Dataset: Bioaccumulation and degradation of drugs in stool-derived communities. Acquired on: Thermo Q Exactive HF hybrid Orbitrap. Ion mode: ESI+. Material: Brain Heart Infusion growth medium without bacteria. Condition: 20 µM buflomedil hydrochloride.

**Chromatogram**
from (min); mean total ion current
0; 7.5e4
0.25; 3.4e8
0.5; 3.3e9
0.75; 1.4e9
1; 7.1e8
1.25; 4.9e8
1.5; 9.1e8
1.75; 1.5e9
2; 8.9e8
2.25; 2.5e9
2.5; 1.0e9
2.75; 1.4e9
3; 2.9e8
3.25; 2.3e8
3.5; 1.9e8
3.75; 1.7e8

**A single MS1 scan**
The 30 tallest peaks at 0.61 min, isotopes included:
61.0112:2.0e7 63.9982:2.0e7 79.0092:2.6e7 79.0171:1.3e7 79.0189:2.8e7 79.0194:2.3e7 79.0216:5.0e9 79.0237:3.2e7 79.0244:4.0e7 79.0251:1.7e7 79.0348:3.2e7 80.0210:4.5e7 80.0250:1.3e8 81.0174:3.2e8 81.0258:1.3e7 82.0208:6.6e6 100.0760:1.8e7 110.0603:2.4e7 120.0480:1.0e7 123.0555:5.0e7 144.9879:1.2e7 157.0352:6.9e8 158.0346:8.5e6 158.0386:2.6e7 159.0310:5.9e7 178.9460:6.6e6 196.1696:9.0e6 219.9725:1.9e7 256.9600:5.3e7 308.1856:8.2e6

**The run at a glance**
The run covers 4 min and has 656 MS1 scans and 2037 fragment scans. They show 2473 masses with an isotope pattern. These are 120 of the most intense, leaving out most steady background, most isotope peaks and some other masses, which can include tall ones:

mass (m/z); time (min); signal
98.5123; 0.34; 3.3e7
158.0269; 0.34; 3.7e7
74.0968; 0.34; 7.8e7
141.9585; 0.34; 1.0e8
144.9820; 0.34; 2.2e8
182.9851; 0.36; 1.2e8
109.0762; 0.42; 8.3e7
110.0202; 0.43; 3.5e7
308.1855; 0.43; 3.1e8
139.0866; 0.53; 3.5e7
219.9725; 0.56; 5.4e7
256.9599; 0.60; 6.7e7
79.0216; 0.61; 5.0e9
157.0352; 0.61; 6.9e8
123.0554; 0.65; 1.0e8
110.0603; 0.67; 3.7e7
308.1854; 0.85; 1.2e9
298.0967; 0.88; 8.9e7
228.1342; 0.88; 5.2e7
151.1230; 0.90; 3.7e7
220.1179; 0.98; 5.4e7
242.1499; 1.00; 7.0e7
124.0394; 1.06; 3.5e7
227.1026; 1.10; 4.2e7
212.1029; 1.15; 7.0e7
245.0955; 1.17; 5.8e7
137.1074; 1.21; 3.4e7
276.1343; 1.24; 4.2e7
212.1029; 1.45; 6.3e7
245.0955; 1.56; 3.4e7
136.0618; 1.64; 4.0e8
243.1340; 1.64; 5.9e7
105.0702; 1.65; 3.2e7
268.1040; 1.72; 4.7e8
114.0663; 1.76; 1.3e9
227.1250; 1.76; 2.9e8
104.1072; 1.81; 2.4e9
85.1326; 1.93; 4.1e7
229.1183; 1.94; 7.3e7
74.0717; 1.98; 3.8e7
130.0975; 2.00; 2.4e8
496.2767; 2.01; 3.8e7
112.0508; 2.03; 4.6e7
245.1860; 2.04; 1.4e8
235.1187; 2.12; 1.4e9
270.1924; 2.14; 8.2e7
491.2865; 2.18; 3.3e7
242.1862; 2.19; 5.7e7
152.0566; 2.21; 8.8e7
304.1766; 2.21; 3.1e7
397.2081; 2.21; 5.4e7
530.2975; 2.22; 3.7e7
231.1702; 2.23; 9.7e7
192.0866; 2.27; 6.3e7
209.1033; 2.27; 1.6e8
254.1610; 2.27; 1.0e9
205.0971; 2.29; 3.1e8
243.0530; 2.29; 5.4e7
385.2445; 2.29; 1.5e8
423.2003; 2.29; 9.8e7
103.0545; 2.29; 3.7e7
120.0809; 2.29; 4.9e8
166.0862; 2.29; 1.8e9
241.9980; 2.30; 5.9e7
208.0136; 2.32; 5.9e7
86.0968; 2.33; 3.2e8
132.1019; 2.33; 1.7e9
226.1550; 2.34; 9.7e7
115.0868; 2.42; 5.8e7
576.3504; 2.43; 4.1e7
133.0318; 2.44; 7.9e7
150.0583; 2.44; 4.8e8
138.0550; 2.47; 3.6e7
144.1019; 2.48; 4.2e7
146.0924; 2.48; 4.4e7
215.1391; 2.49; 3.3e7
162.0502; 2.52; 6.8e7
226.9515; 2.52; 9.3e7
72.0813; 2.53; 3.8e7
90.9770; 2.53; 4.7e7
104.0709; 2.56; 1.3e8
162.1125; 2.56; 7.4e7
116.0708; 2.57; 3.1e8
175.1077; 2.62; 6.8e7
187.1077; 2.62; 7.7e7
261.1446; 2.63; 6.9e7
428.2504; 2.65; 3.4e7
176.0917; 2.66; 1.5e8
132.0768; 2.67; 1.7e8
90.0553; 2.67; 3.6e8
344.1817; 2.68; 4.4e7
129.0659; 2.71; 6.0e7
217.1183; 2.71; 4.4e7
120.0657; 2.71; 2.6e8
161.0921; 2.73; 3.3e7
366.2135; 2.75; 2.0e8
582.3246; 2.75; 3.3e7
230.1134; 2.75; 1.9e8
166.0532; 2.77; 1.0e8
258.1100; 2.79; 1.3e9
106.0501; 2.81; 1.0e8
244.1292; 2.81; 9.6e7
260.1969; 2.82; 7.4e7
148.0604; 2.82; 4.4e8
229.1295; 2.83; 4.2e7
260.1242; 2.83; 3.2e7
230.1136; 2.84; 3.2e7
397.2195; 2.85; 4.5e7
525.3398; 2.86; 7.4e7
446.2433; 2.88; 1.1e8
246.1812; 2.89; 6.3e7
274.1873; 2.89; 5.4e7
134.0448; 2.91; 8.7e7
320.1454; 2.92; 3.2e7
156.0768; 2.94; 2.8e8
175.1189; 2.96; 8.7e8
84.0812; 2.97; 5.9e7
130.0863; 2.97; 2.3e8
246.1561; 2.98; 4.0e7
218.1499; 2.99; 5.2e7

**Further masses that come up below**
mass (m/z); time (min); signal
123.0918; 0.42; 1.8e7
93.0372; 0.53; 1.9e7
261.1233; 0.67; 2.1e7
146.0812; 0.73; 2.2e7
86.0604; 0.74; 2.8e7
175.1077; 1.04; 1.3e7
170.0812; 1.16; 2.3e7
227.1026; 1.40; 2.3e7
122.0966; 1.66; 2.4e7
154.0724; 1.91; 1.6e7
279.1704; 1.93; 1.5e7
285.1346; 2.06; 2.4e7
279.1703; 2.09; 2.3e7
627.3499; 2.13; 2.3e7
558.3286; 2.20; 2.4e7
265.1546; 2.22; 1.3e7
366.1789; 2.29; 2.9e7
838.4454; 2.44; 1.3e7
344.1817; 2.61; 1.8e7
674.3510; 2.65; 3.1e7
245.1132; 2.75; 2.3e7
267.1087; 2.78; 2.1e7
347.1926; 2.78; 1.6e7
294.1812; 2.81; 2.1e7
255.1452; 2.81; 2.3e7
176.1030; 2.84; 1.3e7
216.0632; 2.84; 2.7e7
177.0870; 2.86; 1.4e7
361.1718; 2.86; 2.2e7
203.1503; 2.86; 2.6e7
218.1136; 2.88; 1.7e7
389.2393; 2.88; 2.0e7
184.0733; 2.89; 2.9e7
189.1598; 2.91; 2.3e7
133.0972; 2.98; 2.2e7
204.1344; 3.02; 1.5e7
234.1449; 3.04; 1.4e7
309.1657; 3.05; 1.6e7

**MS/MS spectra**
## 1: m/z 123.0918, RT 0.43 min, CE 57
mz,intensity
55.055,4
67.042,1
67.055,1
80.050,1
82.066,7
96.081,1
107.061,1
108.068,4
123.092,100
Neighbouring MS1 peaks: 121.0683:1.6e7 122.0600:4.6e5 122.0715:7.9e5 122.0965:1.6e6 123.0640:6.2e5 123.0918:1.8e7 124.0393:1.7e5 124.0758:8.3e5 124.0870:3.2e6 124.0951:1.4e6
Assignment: C7H10N2, [M+H]+: 2,3,5-Trimethylpyrazine or an isomer (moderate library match). Cc1cnc(C)c(C)n1.
Peaks:
  123.092 C7H11N2+ (precursor)
  108.068 C6H8N2+•
  96.081 C6H10N+ loss of HCN
  82.066 C5H8N+ loss of C2H3N
  80.050 C5H6N+ loss of C2H5N
  55.055 C4H7+ loss of C3H4N2

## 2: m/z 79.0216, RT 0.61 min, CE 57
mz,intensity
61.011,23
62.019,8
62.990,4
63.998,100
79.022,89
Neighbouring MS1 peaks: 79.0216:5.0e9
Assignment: C2H6OS, seen as [M+H]+; assigned to Dimethyl sulfoxide, C[S+](C)[O-]. (p = 0.90).
Peaks:
  79.022 C2H7OS+ (precursor)
  62.990 CH3OS+ loss of CH4
  61.011 C2H5S+ loss of H2O
Chance of each structure for C2H6OS [M+H]+:
  Dimethyl sulfoxide, C[S+](C)[O-], p=0.90
  none of these, p=0.10

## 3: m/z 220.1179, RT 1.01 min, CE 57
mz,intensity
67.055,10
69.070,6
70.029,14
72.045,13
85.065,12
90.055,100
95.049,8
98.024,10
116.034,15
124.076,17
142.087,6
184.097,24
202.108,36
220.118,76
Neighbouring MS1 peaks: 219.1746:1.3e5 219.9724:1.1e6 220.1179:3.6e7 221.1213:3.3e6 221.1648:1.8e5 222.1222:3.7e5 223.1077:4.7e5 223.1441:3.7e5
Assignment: Level 2: pantothenic acid | C9H17NO5 | [M+H]+ | CC(C)(CO)C(O)C(=O)NCCC(=O)O.
Peaks:
  220.118 C9H18NO5+ (precursor)
  202.108 C9H16NO4+ loss of H2O
  184.097 C9H14NO3+ loss of 2 H2O
  142.087 C7H12NO2+ loss of C2H6O3
  124.076 C7H10NO+
  116.034 C4H6NO3+
  98.024 C4H4NO2+
  95.049 C6H7O+
  90.055 C3H8NO2+
  85.065 C5H9O+
  72.045 C3H6NO+
  70.029 C3H4NO+
  69.070 C5H9+
  67.055 C5H7+

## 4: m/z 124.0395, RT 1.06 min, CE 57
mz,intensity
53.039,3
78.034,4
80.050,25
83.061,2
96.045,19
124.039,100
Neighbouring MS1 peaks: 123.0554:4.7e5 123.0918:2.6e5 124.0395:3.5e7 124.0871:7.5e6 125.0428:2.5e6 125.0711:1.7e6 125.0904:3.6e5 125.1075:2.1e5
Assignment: nicotinic acid, C6H5NO2, [M+H]+, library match (level 2). SMILES c1ccc(C(=O)O)cn1 The spectrum does not separate it from Isonicotinic acid (O=C(O)c1ccncc1).
Peaks:
  124.039 C6H6NO2+ (precursor)
  96.045 C5H6NO+ loss of CO
  80.050 C5H6N+ loss of CO2
  78.034 C5H4N+ loss of CH2O2
  53.039 C4H5+ loss of C2HNO2

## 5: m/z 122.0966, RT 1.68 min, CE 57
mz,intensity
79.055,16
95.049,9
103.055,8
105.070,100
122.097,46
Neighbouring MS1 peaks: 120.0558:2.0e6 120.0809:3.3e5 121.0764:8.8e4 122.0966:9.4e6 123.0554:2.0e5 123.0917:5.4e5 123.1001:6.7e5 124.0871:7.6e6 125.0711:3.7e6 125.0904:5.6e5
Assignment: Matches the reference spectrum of Phenethylamine. Formula C8H11N, ion [M+H]+, structure NCCc1ccccc1.
Peaks:
  122.097 C8H12N+ (precursor)
  105.070 C8H9+ loss of NH3
  79.055 C6H7+ loss of C2H5N

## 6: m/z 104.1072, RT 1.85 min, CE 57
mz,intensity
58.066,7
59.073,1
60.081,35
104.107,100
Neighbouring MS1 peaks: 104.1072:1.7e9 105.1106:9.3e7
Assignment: C5H14NO, seen as [M]+; assigned to Choline, C[N+](C)(C)CCO. (p = 0.93). Likely class: Organonitrogen compounds.
Peaks:
  104.107 C5H14NO+ (precursor)
  60.081 C3H10N+ protonated trimethylamine
  58.066 C3H8N+ dimethyliminium
Chance of each structure for C5H14NO [M]+:
  Choline, C[N+](C)(C)CCO, p=0.93
  none of these, p=0.07

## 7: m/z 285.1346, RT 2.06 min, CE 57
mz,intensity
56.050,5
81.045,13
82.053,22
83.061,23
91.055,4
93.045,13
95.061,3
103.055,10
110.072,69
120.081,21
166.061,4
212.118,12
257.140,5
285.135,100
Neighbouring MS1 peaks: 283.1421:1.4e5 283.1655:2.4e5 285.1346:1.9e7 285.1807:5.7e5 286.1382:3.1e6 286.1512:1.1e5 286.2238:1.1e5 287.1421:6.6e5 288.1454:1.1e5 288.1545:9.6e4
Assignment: Tentatively CYCLO(-HIS-PHE), O=C1NC(Cc2cnc[nH]2)C(=O)NC1Cc1ccccc1 or a related isomer (C15H16N4O2, [M+H]+). (p = 0.69).
Peaks:
  285.135 C15H17N4O2+ (precursor)
  257.140 C14H17N4O+ loss of CO
  212.118 C13H14N3+ loss of C2H3NO2
  166.061 C7H8N3O2+
  120.081 C8H10N+
  110.072 C5H8N3+
  103.055 C8H7+
  95.061 C5H7N2+
  93.045 C5H5N2+
  91.055 C7H7+
  83.061 C4H7N2+
  81.045 C4H5N2+
  56.050 C3H6N+

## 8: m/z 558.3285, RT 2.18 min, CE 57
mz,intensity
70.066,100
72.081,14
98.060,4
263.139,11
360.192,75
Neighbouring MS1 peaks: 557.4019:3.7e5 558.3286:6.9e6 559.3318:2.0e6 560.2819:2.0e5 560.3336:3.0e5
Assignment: [M+H]+ of C29H43N5O6; probably CC(C)C(N)C(=O)NC(C(=O)N1CCCC1C(=O)N1CCCC1C(=O)NC(Cc1ccccc1)C(=O)O)C(C)C or a near isomer. (p = 0.78).
Peaks:
  263.139 C14H19N2O3+
  98.060 C5H8NO+
  72.081 C4H10N+
  70.066 C4H8N+

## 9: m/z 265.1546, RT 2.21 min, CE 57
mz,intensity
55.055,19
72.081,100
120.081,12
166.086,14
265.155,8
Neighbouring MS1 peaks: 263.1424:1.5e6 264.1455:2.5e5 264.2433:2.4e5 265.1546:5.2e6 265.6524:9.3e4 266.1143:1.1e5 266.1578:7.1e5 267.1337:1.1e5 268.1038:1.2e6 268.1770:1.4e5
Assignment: [M+H]+ of Valylphenylalanine (C14H20N2O3); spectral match. CC(C)C(N)C(=O)NC(Cc1ccccc1)C(=O)O.
Peaks:
  265.155 C14H21N2O3+ (precursor)
  166.086 C9H12NO2+ loss of C5H9NO
  120.081 C8H10N+ phenylalanine immonium
  72.081 C4H10N+ valine immonium
  55.055 C4H7+

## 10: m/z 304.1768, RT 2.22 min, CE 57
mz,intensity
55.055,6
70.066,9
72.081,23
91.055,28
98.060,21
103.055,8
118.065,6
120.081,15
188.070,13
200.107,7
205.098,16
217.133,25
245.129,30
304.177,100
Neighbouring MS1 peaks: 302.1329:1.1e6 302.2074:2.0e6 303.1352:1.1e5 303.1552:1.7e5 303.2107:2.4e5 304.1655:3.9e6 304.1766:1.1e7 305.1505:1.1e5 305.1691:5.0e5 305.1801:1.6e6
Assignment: [M+H]+ of C15H21N5O2; probably N=C(N)NCCCC1NC(=O)C(Cc2ccccc2)NC1=O or a near isomer. (p = 0.71). Likely class: Carboxylic acids and derivatives.
Peaks:
  304.177 C15H22N5O2+ (precursor)
  245.129 C14H17N2O2+ loss of CH5N3
  217.133 C13H17N2O+ loss of C2H5N3O
  205.098 C11H13N2O2+ loss of C4H9N3
  200.107 C13H14NO+
  188.070 C11H10NO2+
  120.081 C8H10N+
  118.065 C8H8N+
  103.055 C8H7+
  98.060 C5H8NO+
  91.055 C7H7+
  72.081 C4H10N+
  70.066 C4H8N+
  55.055 C4H7+

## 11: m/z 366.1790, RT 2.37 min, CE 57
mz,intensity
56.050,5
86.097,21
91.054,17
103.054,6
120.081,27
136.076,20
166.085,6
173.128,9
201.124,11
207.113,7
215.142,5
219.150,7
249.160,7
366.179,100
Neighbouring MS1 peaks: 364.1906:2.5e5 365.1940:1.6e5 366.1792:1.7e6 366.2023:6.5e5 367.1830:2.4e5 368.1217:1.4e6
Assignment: Tentatively Leu-Val-Pro, CC(C)CC(N)C(=O)NC(C(=O)N1CCCC1C(=O)O)C(C)C or a related isomer (C16H29N3O4, [M+K]+). Another ion of the same compound would help confirm this. (p = 0.51).
Peaks:
  366.179 C16H29KN3O4+ (precursor)
  249.160 C14H21N2O2+
  219.150 C13H19N2O+
  215.142 C13H17N3+•
  207.113 C11H15N2O2+
  201.124 C9H17N2O3+
  173.128 C8H17N2O2+
  136.076 C8H10NO+
  120.081 C8H10N+
  103.054 C8H7+
  91.054 C7H7+
  86.097 C5H12N+
  56.050 C3H6N+

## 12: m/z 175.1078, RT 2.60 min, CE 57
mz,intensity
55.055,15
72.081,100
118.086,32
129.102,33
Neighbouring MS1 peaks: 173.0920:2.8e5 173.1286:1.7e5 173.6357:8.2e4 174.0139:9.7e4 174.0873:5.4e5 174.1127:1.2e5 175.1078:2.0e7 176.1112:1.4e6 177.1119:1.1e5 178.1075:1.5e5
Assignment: [M+H]+ of Gly-Val (C7H14N2O3); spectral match. CC(C)C(N=C(O)CN)C(=O)O.
Peaks:
  129.102 C6H13N2O+ loss of CH2O2
  118.086 C5H12NO2+ loss of C2H3NO
  72.081 C4H10N+ valine immonium
  55.055 C4H7+

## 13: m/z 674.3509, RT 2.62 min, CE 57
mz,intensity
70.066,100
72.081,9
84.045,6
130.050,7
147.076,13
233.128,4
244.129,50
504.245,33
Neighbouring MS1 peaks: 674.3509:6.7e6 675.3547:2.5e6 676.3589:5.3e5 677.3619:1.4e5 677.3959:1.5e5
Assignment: Tentatively CC(N)C(=O)NC(C(=O)N1CCCC1C(=O)NC(Cc1ccc(O)cc1)C(=O)N1CCCC1C(=O)NC(CCC(N)=O)C(=O)O)C(C)C or a related isomer (C32H47N7O9, [M+H]+). (p = 0.55).
Peaks:
  504.245 C24H34N5O7+
  244.129 C10H18N3O4+
  233.128 C13H17N2O2+
  147.076 C5H11N2O3+
  130.050 C5H8NO3+
  84.045 C4H6NO+
  72.081 C4H10N+
  70.066 C4H8N+

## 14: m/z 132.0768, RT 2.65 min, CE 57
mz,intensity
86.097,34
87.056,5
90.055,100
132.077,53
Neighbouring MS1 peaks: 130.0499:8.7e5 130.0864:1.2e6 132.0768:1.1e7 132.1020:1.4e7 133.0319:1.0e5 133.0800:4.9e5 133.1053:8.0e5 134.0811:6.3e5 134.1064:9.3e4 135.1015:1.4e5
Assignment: [M+H]+ of C4H9N3O2, probably Creatine, CN(CC(=O)O)C(=N)N. (p = 0.89) The spectrum may be mixed.
Peaks:
  132.077 C4H10N3O2+ (precursor)
  90.055 C3H8NO2+ loss of CH2N2
  87.056 C3H7N2O+ loss of CH3NO
Chance of each structure for C4H9N3O2 [M+H]+:
  Creatine, CN(CC(=O)O)C(=N)N, p=0.89
  none of these, p=0.11

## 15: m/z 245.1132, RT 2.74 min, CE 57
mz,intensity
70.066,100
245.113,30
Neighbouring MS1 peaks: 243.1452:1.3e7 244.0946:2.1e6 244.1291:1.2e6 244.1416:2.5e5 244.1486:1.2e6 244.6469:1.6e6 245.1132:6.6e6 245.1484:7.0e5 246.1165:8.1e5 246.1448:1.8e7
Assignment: [M+H]+ of C10H16N2O5; probably Prolylglutamic acid, O=C(O)CCC(NC(=O)C1CCCN1)C(=O)O or a near isomer. (p = 0.75).
Peaks:
  245.113 C10H17N2O5+ (precursor)
  70.066 C4H8N+

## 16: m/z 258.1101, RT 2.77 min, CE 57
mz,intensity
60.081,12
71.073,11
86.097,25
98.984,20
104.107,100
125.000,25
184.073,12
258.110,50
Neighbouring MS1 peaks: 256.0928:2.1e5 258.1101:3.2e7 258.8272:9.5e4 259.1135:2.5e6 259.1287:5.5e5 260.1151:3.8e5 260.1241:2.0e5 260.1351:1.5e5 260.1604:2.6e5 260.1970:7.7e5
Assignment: [M+H]+, C8H20NO6P, C[N+](C)(C)CCOP(=O)([O-])OCC(O)CO, Glycero-3-phosphocholine [level 2].
Peaks:
  258.110 C8H21NO6P+ (precursor)
  184.073 C5H15NO4P+ loss of C3H6O2
  125.000 C2H6O4P+
  104.107 C5H14NO+
  98.984 H4O4P+
  86.097 C5H12N+
  60.081 C3H10N+

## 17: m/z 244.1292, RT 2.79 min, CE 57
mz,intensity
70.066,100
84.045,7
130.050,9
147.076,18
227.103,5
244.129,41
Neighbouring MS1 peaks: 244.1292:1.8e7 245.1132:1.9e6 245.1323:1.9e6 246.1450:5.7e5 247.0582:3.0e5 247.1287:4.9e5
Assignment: [M+H]+ of C10H17N3O4; probably Pro-Gln, NC(=O)CCC(NC(=O)C1CCCN1)C(=O)O or a near isomer. (p = 0.83).
Peaks:
  244.129 C10H18N3O4+ (precursor)
  227.103 C10H15N2O4+ loss of NH3
  147.076 C5H11N2O3+ loss of C5H7NO
  130.050 C5H8NO3+
  84.045 C4H6NO+
  70.066 C4H8N+

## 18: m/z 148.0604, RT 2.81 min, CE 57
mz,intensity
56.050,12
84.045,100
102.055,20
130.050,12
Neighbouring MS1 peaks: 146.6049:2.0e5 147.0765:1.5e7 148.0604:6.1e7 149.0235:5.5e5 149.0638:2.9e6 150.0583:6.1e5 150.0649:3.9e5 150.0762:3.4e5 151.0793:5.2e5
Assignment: C5H9NO4, seen as [M+H]+. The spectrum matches glutamic acid, C(CC(N)C(=O)O)C(=O)O (MSI level 2).
Peaks:
  130.050 C5H8NO3+ loss of H2O
  102.055 C4H8NO2+ loss of CH2O2
  84.045 C4H6NO+ loss of CH2O2 + H2O
  56.050 C3H6N+ loss of C2H4O4

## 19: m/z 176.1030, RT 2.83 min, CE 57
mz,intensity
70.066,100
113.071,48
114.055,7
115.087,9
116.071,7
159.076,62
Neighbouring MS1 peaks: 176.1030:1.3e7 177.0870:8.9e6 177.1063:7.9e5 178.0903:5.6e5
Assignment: Level 2: Citrulline | C6H13N3O3 | [M+H]+ | NC(=O)NCCCC(N)C(=O)O.
Peaks:
  159.076 C6H11N2O3+ loss of NH3
  116.071 C5H10NO2+ loss of CH4N2O
  115.087 C5H11N2O+ loss of CH3NO2
  114.055 C5H8NO2+ loss of CH6N2O
  113.071 C5H9N2O+ loss of CH5NO2
  70.066 C4H8N+

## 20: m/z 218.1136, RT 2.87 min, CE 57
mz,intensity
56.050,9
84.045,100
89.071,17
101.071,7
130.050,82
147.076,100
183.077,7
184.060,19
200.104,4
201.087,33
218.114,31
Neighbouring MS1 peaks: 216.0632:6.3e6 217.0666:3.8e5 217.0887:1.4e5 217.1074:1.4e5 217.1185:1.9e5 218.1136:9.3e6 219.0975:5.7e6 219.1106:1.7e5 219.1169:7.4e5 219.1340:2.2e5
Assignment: Tentatively Alanyl-l-glutamine, CC(N)C(=O)NC(CCC(N)=O)C(=O)O or a related isomer (C8H15N3O4, [M+H]+). (p = 0.66).
Peaks:
  218.114 C8H16N3O4+ (precursor)
  201.087 C8H13N2O4+ loss of NH3
  200.104 C8H14N3O3+ loss of H2O
  183.077 C8H11N2O3+ loss of H2O + NH3
  147.076 C5H11N2O3+ loss of C3H5NO
  130.050 C5H8NO3+ loss of C3H8N2O
  101.071 C4H9N2O+
  89.071 C3H9N2O+
  84.045 C4H6NO+
  56.050 C3H6N+

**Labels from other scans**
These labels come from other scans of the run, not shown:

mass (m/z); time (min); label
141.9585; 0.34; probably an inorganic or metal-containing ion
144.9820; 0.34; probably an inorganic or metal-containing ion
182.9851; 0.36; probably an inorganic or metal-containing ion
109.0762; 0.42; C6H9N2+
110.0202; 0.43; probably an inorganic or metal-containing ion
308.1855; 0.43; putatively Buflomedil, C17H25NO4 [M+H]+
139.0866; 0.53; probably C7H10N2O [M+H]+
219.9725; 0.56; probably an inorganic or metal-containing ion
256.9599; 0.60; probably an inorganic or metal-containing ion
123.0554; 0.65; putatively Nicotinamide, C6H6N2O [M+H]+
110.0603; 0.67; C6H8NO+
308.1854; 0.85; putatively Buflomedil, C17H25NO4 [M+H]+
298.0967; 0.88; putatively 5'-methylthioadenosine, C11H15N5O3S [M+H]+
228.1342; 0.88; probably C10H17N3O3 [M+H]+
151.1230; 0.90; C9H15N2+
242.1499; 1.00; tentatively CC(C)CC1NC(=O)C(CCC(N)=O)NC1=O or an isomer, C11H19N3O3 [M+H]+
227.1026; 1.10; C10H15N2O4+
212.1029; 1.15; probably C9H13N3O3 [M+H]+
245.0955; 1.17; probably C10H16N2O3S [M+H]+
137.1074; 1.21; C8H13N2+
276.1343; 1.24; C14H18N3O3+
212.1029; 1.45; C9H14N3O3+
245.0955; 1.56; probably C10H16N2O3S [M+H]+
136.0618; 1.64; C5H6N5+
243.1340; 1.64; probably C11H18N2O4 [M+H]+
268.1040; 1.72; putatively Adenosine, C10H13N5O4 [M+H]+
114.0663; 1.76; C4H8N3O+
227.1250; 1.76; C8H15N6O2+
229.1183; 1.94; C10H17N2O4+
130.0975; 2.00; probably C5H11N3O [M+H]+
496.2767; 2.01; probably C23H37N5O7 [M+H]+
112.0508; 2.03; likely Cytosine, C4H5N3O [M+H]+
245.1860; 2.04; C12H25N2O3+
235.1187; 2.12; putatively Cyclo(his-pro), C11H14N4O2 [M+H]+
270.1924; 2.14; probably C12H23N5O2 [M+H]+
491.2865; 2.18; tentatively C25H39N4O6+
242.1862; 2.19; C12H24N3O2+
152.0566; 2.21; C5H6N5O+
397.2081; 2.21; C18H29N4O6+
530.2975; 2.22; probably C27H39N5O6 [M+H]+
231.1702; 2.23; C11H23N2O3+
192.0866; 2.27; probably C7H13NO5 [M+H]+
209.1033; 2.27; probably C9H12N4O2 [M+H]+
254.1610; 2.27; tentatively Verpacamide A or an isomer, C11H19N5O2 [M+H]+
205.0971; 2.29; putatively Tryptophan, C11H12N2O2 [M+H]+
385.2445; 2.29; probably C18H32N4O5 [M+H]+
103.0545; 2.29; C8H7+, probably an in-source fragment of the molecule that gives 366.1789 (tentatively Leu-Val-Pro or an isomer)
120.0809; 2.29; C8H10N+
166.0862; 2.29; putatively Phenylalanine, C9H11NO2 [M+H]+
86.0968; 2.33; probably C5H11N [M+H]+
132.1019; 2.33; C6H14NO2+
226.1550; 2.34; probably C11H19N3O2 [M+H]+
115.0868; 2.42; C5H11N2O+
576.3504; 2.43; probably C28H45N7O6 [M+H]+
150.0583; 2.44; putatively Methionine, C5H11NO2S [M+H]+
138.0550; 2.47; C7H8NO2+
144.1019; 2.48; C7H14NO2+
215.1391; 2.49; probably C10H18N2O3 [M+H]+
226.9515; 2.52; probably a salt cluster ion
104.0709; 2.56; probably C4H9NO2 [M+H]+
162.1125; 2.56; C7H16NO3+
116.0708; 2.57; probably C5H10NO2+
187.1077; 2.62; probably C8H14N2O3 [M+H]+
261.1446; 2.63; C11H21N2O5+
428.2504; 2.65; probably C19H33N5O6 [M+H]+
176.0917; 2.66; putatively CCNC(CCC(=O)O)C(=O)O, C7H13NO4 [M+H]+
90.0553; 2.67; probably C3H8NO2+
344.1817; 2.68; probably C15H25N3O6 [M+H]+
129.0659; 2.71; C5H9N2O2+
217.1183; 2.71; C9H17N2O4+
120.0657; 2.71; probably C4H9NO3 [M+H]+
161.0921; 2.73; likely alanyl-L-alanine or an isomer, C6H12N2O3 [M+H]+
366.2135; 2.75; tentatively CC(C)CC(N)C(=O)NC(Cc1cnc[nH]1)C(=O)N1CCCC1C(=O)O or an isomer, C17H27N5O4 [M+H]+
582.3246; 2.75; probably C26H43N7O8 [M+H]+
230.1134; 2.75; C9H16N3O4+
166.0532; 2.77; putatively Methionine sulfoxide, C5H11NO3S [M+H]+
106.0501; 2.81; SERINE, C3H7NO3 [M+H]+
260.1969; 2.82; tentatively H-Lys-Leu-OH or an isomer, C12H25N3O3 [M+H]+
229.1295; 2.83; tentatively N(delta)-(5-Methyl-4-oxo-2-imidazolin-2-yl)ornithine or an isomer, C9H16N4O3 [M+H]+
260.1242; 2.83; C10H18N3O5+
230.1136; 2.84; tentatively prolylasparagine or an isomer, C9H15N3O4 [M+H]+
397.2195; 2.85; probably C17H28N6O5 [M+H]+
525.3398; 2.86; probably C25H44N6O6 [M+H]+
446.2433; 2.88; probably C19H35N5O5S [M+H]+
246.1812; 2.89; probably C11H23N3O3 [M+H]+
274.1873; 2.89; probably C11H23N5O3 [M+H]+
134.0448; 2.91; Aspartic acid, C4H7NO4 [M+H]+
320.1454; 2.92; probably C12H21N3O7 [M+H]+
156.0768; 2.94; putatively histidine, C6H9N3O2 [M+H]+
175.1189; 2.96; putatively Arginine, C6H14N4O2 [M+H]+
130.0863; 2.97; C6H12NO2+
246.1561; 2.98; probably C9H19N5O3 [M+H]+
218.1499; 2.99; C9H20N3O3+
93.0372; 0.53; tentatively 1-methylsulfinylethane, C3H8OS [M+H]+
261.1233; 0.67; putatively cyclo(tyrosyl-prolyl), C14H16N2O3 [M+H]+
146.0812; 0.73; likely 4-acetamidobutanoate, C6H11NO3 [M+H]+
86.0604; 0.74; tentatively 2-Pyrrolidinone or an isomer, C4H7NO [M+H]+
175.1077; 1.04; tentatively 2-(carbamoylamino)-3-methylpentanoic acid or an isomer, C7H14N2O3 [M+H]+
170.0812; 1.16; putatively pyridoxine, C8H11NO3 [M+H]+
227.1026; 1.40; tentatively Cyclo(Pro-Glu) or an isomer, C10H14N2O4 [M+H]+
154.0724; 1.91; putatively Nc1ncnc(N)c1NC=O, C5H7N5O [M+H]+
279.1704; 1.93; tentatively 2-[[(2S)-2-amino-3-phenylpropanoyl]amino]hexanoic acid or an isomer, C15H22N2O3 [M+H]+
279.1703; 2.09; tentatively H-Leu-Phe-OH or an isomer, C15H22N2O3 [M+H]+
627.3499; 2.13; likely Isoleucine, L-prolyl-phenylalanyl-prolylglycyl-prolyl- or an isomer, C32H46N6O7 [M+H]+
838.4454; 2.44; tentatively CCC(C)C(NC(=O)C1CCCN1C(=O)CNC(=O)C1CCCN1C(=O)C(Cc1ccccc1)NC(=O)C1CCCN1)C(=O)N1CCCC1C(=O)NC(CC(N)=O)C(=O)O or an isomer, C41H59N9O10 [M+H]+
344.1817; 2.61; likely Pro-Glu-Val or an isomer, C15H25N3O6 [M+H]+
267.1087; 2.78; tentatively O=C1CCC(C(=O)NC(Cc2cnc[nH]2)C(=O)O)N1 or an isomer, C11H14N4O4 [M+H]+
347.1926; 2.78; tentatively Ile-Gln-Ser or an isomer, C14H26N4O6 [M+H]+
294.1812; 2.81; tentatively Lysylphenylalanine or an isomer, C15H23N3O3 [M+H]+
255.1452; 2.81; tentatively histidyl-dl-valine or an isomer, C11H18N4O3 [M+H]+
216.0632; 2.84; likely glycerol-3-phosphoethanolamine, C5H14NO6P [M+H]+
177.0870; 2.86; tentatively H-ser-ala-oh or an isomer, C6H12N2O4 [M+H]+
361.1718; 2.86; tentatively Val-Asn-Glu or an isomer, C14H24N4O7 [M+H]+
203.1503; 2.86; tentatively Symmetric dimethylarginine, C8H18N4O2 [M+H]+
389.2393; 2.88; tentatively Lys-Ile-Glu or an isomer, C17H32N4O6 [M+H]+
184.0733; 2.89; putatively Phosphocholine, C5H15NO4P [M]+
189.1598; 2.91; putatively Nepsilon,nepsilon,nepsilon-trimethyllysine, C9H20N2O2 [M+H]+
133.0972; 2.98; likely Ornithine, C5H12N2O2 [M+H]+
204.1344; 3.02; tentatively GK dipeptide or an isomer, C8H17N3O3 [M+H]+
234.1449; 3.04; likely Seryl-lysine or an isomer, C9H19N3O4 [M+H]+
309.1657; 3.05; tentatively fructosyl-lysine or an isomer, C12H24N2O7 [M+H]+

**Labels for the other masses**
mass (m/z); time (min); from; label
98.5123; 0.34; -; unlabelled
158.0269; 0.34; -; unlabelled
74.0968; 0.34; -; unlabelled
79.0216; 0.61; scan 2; Dimethyl sulfoxide, C2H6OS [M+H]+, usually a lab contaminant
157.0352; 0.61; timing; probably [2M+H]+ of the molecule that gives 79.0216 (Dimethyl sulfoxide), usually a lab contaminant
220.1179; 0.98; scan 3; putatively pantothenic acid, C9H17NO5 [M+H]+
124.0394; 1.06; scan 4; putatively nicotinic acid or an isomer, C6H5NO2 [M+H]+
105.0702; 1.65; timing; probably [M+H-NH3]+ of the molecule that gives 122.0966 (putatively Phenethylamine)
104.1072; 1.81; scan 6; Choline, C5H14NO [M]+
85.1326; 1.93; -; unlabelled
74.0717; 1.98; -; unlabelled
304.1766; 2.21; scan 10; likely N=C(N)NCCCC1NC(=O)C(Cc2ccccc2)NC1=O or an isomer, C15H21N5O2 [M+H]+
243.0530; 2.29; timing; probably [M+K]+ of the molecule that gives 205.0971 (putatively Tryptophan)
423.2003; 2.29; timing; probably [M+K]+ of the molecule that gives 385.2445 (C18H32N4O5)
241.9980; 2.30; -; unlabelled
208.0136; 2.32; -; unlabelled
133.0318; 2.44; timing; probably [M+H-NH3]+ of the molecule that gives 150.0583 (putatively Methionine)
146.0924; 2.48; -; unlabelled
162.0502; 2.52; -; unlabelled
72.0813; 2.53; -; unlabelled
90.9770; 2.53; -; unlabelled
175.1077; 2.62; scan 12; putatively Gly-Val, C7H14N2O3 [M+H]+
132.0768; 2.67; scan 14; likely Creatine, C4H9N3O2 [M+H]+ (the spectrum may be mixed)
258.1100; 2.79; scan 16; putatively Glycero-3-phosphocholine, C8H20NO6P [M+H]+
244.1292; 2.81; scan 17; likely Pro-Gln or an isomer, C10H17N3O4 [M+H]+
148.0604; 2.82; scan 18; putatively glutamic acid, C5H9NO4 [M+H]+
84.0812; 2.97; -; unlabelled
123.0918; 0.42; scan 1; tentatively 2,3,5-Trimethylpyrazine or an isomer, C7H10N2 [M+H]+
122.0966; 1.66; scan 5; putatively Phenethylamine, C8H11N [M+H]+
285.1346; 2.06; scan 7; tentatively CYCLO(-HIS-PHE) or an isomer, C15H16N4O2 [M+H]+
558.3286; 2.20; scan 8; likely CC(C)C(N)C(=O)NC(C(=O)N1CCCC1C(=O)N1CCCC1C(=O)NC(Cc1ccccc1)C(=O)O)C(C)C or an isomer, C29H43N5O6 [M+H]+
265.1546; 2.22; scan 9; putatively Valylphenylalanine, C14H20N2O3 [M+H]+
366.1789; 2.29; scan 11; tentatively Leu-Val-Pro or an isomer, C16H29N3O4 [M+K]+
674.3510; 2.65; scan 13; tentatively CC(N)C(=O)NC(C(=O)N1CCCC1C(=O)NC(Cc1ccc(O)cc1)C(=O)N1CCCC1C(=O)NC(CCC(N)=O)C(=O)O)C(C)C or an isomer, C32H47N7O9 [M+H]+
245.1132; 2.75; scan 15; likely Prolylglutamic acid or an isomer, C10H16N2O5 [M+H]+
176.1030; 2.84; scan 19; putatively Citrulline, C6H13N3O3 [M+H]+
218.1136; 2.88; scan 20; tentatively Alanyl-l-glutamine or an isomer, C8H15N3O4 [M+H]+

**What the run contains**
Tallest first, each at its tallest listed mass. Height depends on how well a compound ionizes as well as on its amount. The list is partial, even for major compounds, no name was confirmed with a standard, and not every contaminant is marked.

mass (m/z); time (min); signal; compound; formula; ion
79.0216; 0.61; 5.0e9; Dimethyl sulfoxide, usually a lab contaminant; C2H6OS; [M+H]+
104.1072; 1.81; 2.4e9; Choline; C5H14NO; [M]+
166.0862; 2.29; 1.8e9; putatively Phenylalanine; C9H11NO2; [M+H]+
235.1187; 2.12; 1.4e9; putatively Cyclo(his-pro); C11H14N4O2; [M+H]+
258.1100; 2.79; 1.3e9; putatively Glycero-3-phosphocholine; C8H20NO6P; [M+H]+
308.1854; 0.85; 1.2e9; putatively Buflomedil; C17H25NO4; [M+H]+
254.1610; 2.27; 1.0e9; tentatively Verpacamide A or an isomer; C11H19N5O2; [M+H]+
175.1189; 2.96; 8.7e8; putatively Arginine; C6H14N4O2; [M+H]+
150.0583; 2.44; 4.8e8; putatively Methionine; C5H11NO2S; [M+H]+
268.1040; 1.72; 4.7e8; putatively Adenosine; C10H13N5O4; [M+H]+
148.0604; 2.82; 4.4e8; putatively glutamic acid; C5H9NO4; [M+H]+
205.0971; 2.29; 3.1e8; putatively Tryptophan; C11H12N2O2; [M+H]+
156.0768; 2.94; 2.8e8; putatively histidine; C6H9N3O2; [M+H]+
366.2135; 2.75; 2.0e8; tentatively CC(C)CC(N)C(=O)NC(Cc1cnc[nH]1)C(=O)N1CCCC1C(=O)O or an isomer; C17H27N5O4; [M+H]+
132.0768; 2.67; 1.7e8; likely Creatine (the spectrum may be mixed); C4H9N3O2; [M+H]+
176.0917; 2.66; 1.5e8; putatively CCNC(CCC(=O)O)C(=O)O; C7H13NO4; [M+H]+
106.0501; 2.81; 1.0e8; SERINE; C3H7NO3; [M+H]+
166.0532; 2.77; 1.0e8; putatively Methionine sulfoxide; C5H11NO3S; [M+H]+
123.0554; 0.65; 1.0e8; putatively Nicotinamide; C6H6N2O; [M+H]+
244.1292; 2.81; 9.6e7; likely Pro-Gln or an isomer; C10H17N3O4; [M+H]+
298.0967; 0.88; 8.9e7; putatively 5'-methylthioadenosine; C11H15N5O3S; [M+H]+
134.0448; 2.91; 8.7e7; Aspartic acid; C4H7NO4; [M+H]+
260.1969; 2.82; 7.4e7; tentatively H-Lys-Leu-OH or an isomer; C12H25N3O3; [M+H]+
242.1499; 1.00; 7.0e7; tentatively CC(C)CC1NC(=O)C(CCC(N)=O)NC1=O or an isomer; C11H19N3O3; [M+H]+
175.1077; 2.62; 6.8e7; putatively Gly-Val; C7H14N2O3; [M+H]+
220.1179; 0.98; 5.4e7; putatively pantothenic acid; C9H17NO5; [M+H]+
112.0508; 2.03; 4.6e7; likely Cytosine; C4H5N3O; [M+H]+
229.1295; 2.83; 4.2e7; tentatively N(delta)-(5-Methyl-4-oxo-2-imidazolin-2-yl)ornithine or an isomer; C9H16N4O3; [M+H]+
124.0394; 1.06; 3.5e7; putatively nicotinic acid or an isomer; C6H5NO2; [M+H]+
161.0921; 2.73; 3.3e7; likely alanyl-L-alanine or an isomer; C6H12N2O3; [M+H]+
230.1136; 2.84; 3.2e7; tentatively prolylasparagine or an isomer; C9H15N3O4; [M+H]+
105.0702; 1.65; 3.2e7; putatively Phenethylamine; C8H11N; probably [M+H-NH3]+
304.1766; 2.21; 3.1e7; likely N=C(N)NCCCC1NC(=O)C(Cc2ccccc2)NC1=O or an isomer; C15H21N5O2; [M+H]+
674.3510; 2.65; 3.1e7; tentatively CC(N)C(=O)NC(C(=O)N1CCCC1C(=O)NC(Cc1ccc(O)cc1)C(=O)N1CCCC1C(=O)NC(CCC(N)=O)C(=O)O)C(C)C or an isomer; C32H47N7O9; [M+H]+
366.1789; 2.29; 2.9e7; tentatively Leu-Val-Pro or an isomer; C16H29N3O4; [M+K]+
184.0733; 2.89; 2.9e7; putatively Phosphocholine; C5H15NO4P; [M]+
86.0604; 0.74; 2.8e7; tentatively 2-Pyrrolidinone or an isomer; C4H7NO; [M+H]+
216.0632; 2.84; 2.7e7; likely glycerol-3-phosphoethanolamine; C5H14NO6P; [M+H]+
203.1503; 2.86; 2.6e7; tentatively Symmetric dimethylarginine; C8H18N4O2; [M+H]+
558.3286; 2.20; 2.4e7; likely CC(C)C(N)C(=O)NC(C(=O)N1CCCC1C(=O)N1CCCC1C(=O)NC(Cc1ccccc1)C(=O)O)C(C)C or an isomer; C29H43N5O6; [M+H]+
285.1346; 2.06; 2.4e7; tentatively CYCLO(-HIS-PHE) or an isomer; C15H16N4O2; [M+H]+
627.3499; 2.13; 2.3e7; likely Isoleucine, L-prolyl-phenylalanyl-prolylglycyl-prolyl- or an isomer; C32H46N6O7; [M+H]+
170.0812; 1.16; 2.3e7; putatively pyridoxine; C8H11NO3; [M+H]+
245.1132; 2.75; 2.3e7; likely Prolylglutamic acid or an isomer; C10H16N2O5; [M+H]+
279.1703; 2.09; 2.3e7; tentatively H-Leu-Phe-OH or an isomer; C15H22N2O3; [M+H]+
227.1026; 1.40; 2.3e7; tentatively Cyclo(Pro-Glu) or an isomer; C10H14N2O4; [M+H]+
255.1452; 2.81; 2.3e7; tentatively histidyl-dl-valine or an isomer; C11H18N4O3; [M+H]+
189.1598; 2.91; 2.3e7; putatively Nepsilon,nepsilon,nepsilon-trimethyllysine; C9H20N2O2; [M+H]+
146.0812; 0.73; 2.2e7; likely 4-acetamidobutanoate; C6H11NO3; [M+H]+
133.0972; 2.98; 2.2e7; likely Ornithine; C5H12N2O2; [M+H]+
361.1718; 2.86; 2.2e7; tentatively Val-Asn-Glu or an isomer; C14H24N4O7; [M+H]+
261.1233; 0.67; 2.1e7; putatively cyclo(tyrosyl-prolyl); C14H16N2O3; [M+H]+
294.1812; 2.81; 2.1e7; tentatively Lysylphenylalanine or an isomer; C15H23N3O3; [M+H]+
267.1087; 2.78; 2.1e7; tentatively O=C1CCC(C(=O)NC(Cc2cnc[nH]2)C(=O)O)N1 or an isomer; C11H14N4O4; [M+H]+
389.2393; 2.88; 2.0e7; tentatively Lys-Ile-Glu or an isomer; C17H32N4O6; [M+H]+
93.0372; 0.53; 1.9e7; tentatively 1-methylsulfinylethane; C3H8OS; [M+H]+
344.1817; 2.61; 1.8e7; likely Pro-Glu-Val or an isomer; C15H25N3O6; [M+H]+
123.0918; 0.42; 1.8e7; tentatively 2,3,5-Trimethylpyrazine or an isomer; C7H10N2; [M+H]+
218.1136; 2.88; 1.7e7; tentatively Alanyl-l-glutamine or an isomer; C8H15N3O4; [M+H]+
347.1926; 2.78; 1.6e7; tentatively Ile-Gln-Ser or an isomer; C14H26N4O6; [M+H]+
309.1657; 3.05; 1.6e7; tentatively fructosyl-lysine or an isomer; C12H24N2O7; [M+H]+
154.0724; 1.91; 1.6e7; putatively Nc1ncnc(N)c1NC=O; C5H7N5O; [M+H]+
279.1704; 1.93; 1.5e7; tentatively 2-[[(2S)-2-amino-3-phenylpropanoyl]amino]hexanoic acid or an isomer; C15H22N2O3; [M+H]+
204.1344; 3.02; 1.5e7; tentatively GK dipeptide or an isomer; C8H17N3O3; [M+H]+
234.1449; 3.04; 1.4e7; likely Seryl-lysine or an isomer; C9H19N3O4; [M+H]+
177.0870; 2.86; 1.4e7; tentatively H-ser-ala-oh or an isomer; C6H12N2O4; [M+H]+
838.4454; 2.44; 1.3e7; tentatively CCC(C)C(NC(=O)C1CCCN1C(=O)CNC(=O)C1CCCN1C(=O)C(Cc1ccccc1)NC(=O)C1CCCN1)C(=O)N1CCCC1C(=O)NC(CC(N)=O)C(=O)O or an isomer; C41H59N9O10; [M+H]+
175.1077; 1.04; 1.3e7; tentatively 2-(carbamoylamino)-3-methylpentanoic acid or an isomer; C7H14N2O3; [M+H]+
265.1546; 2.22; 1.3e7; putatively Valylphenylalanine; C14H20N2O3; [M+H]+
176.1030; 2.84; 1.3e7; putatively Citrulline; C6H13N3O3; [M+H]+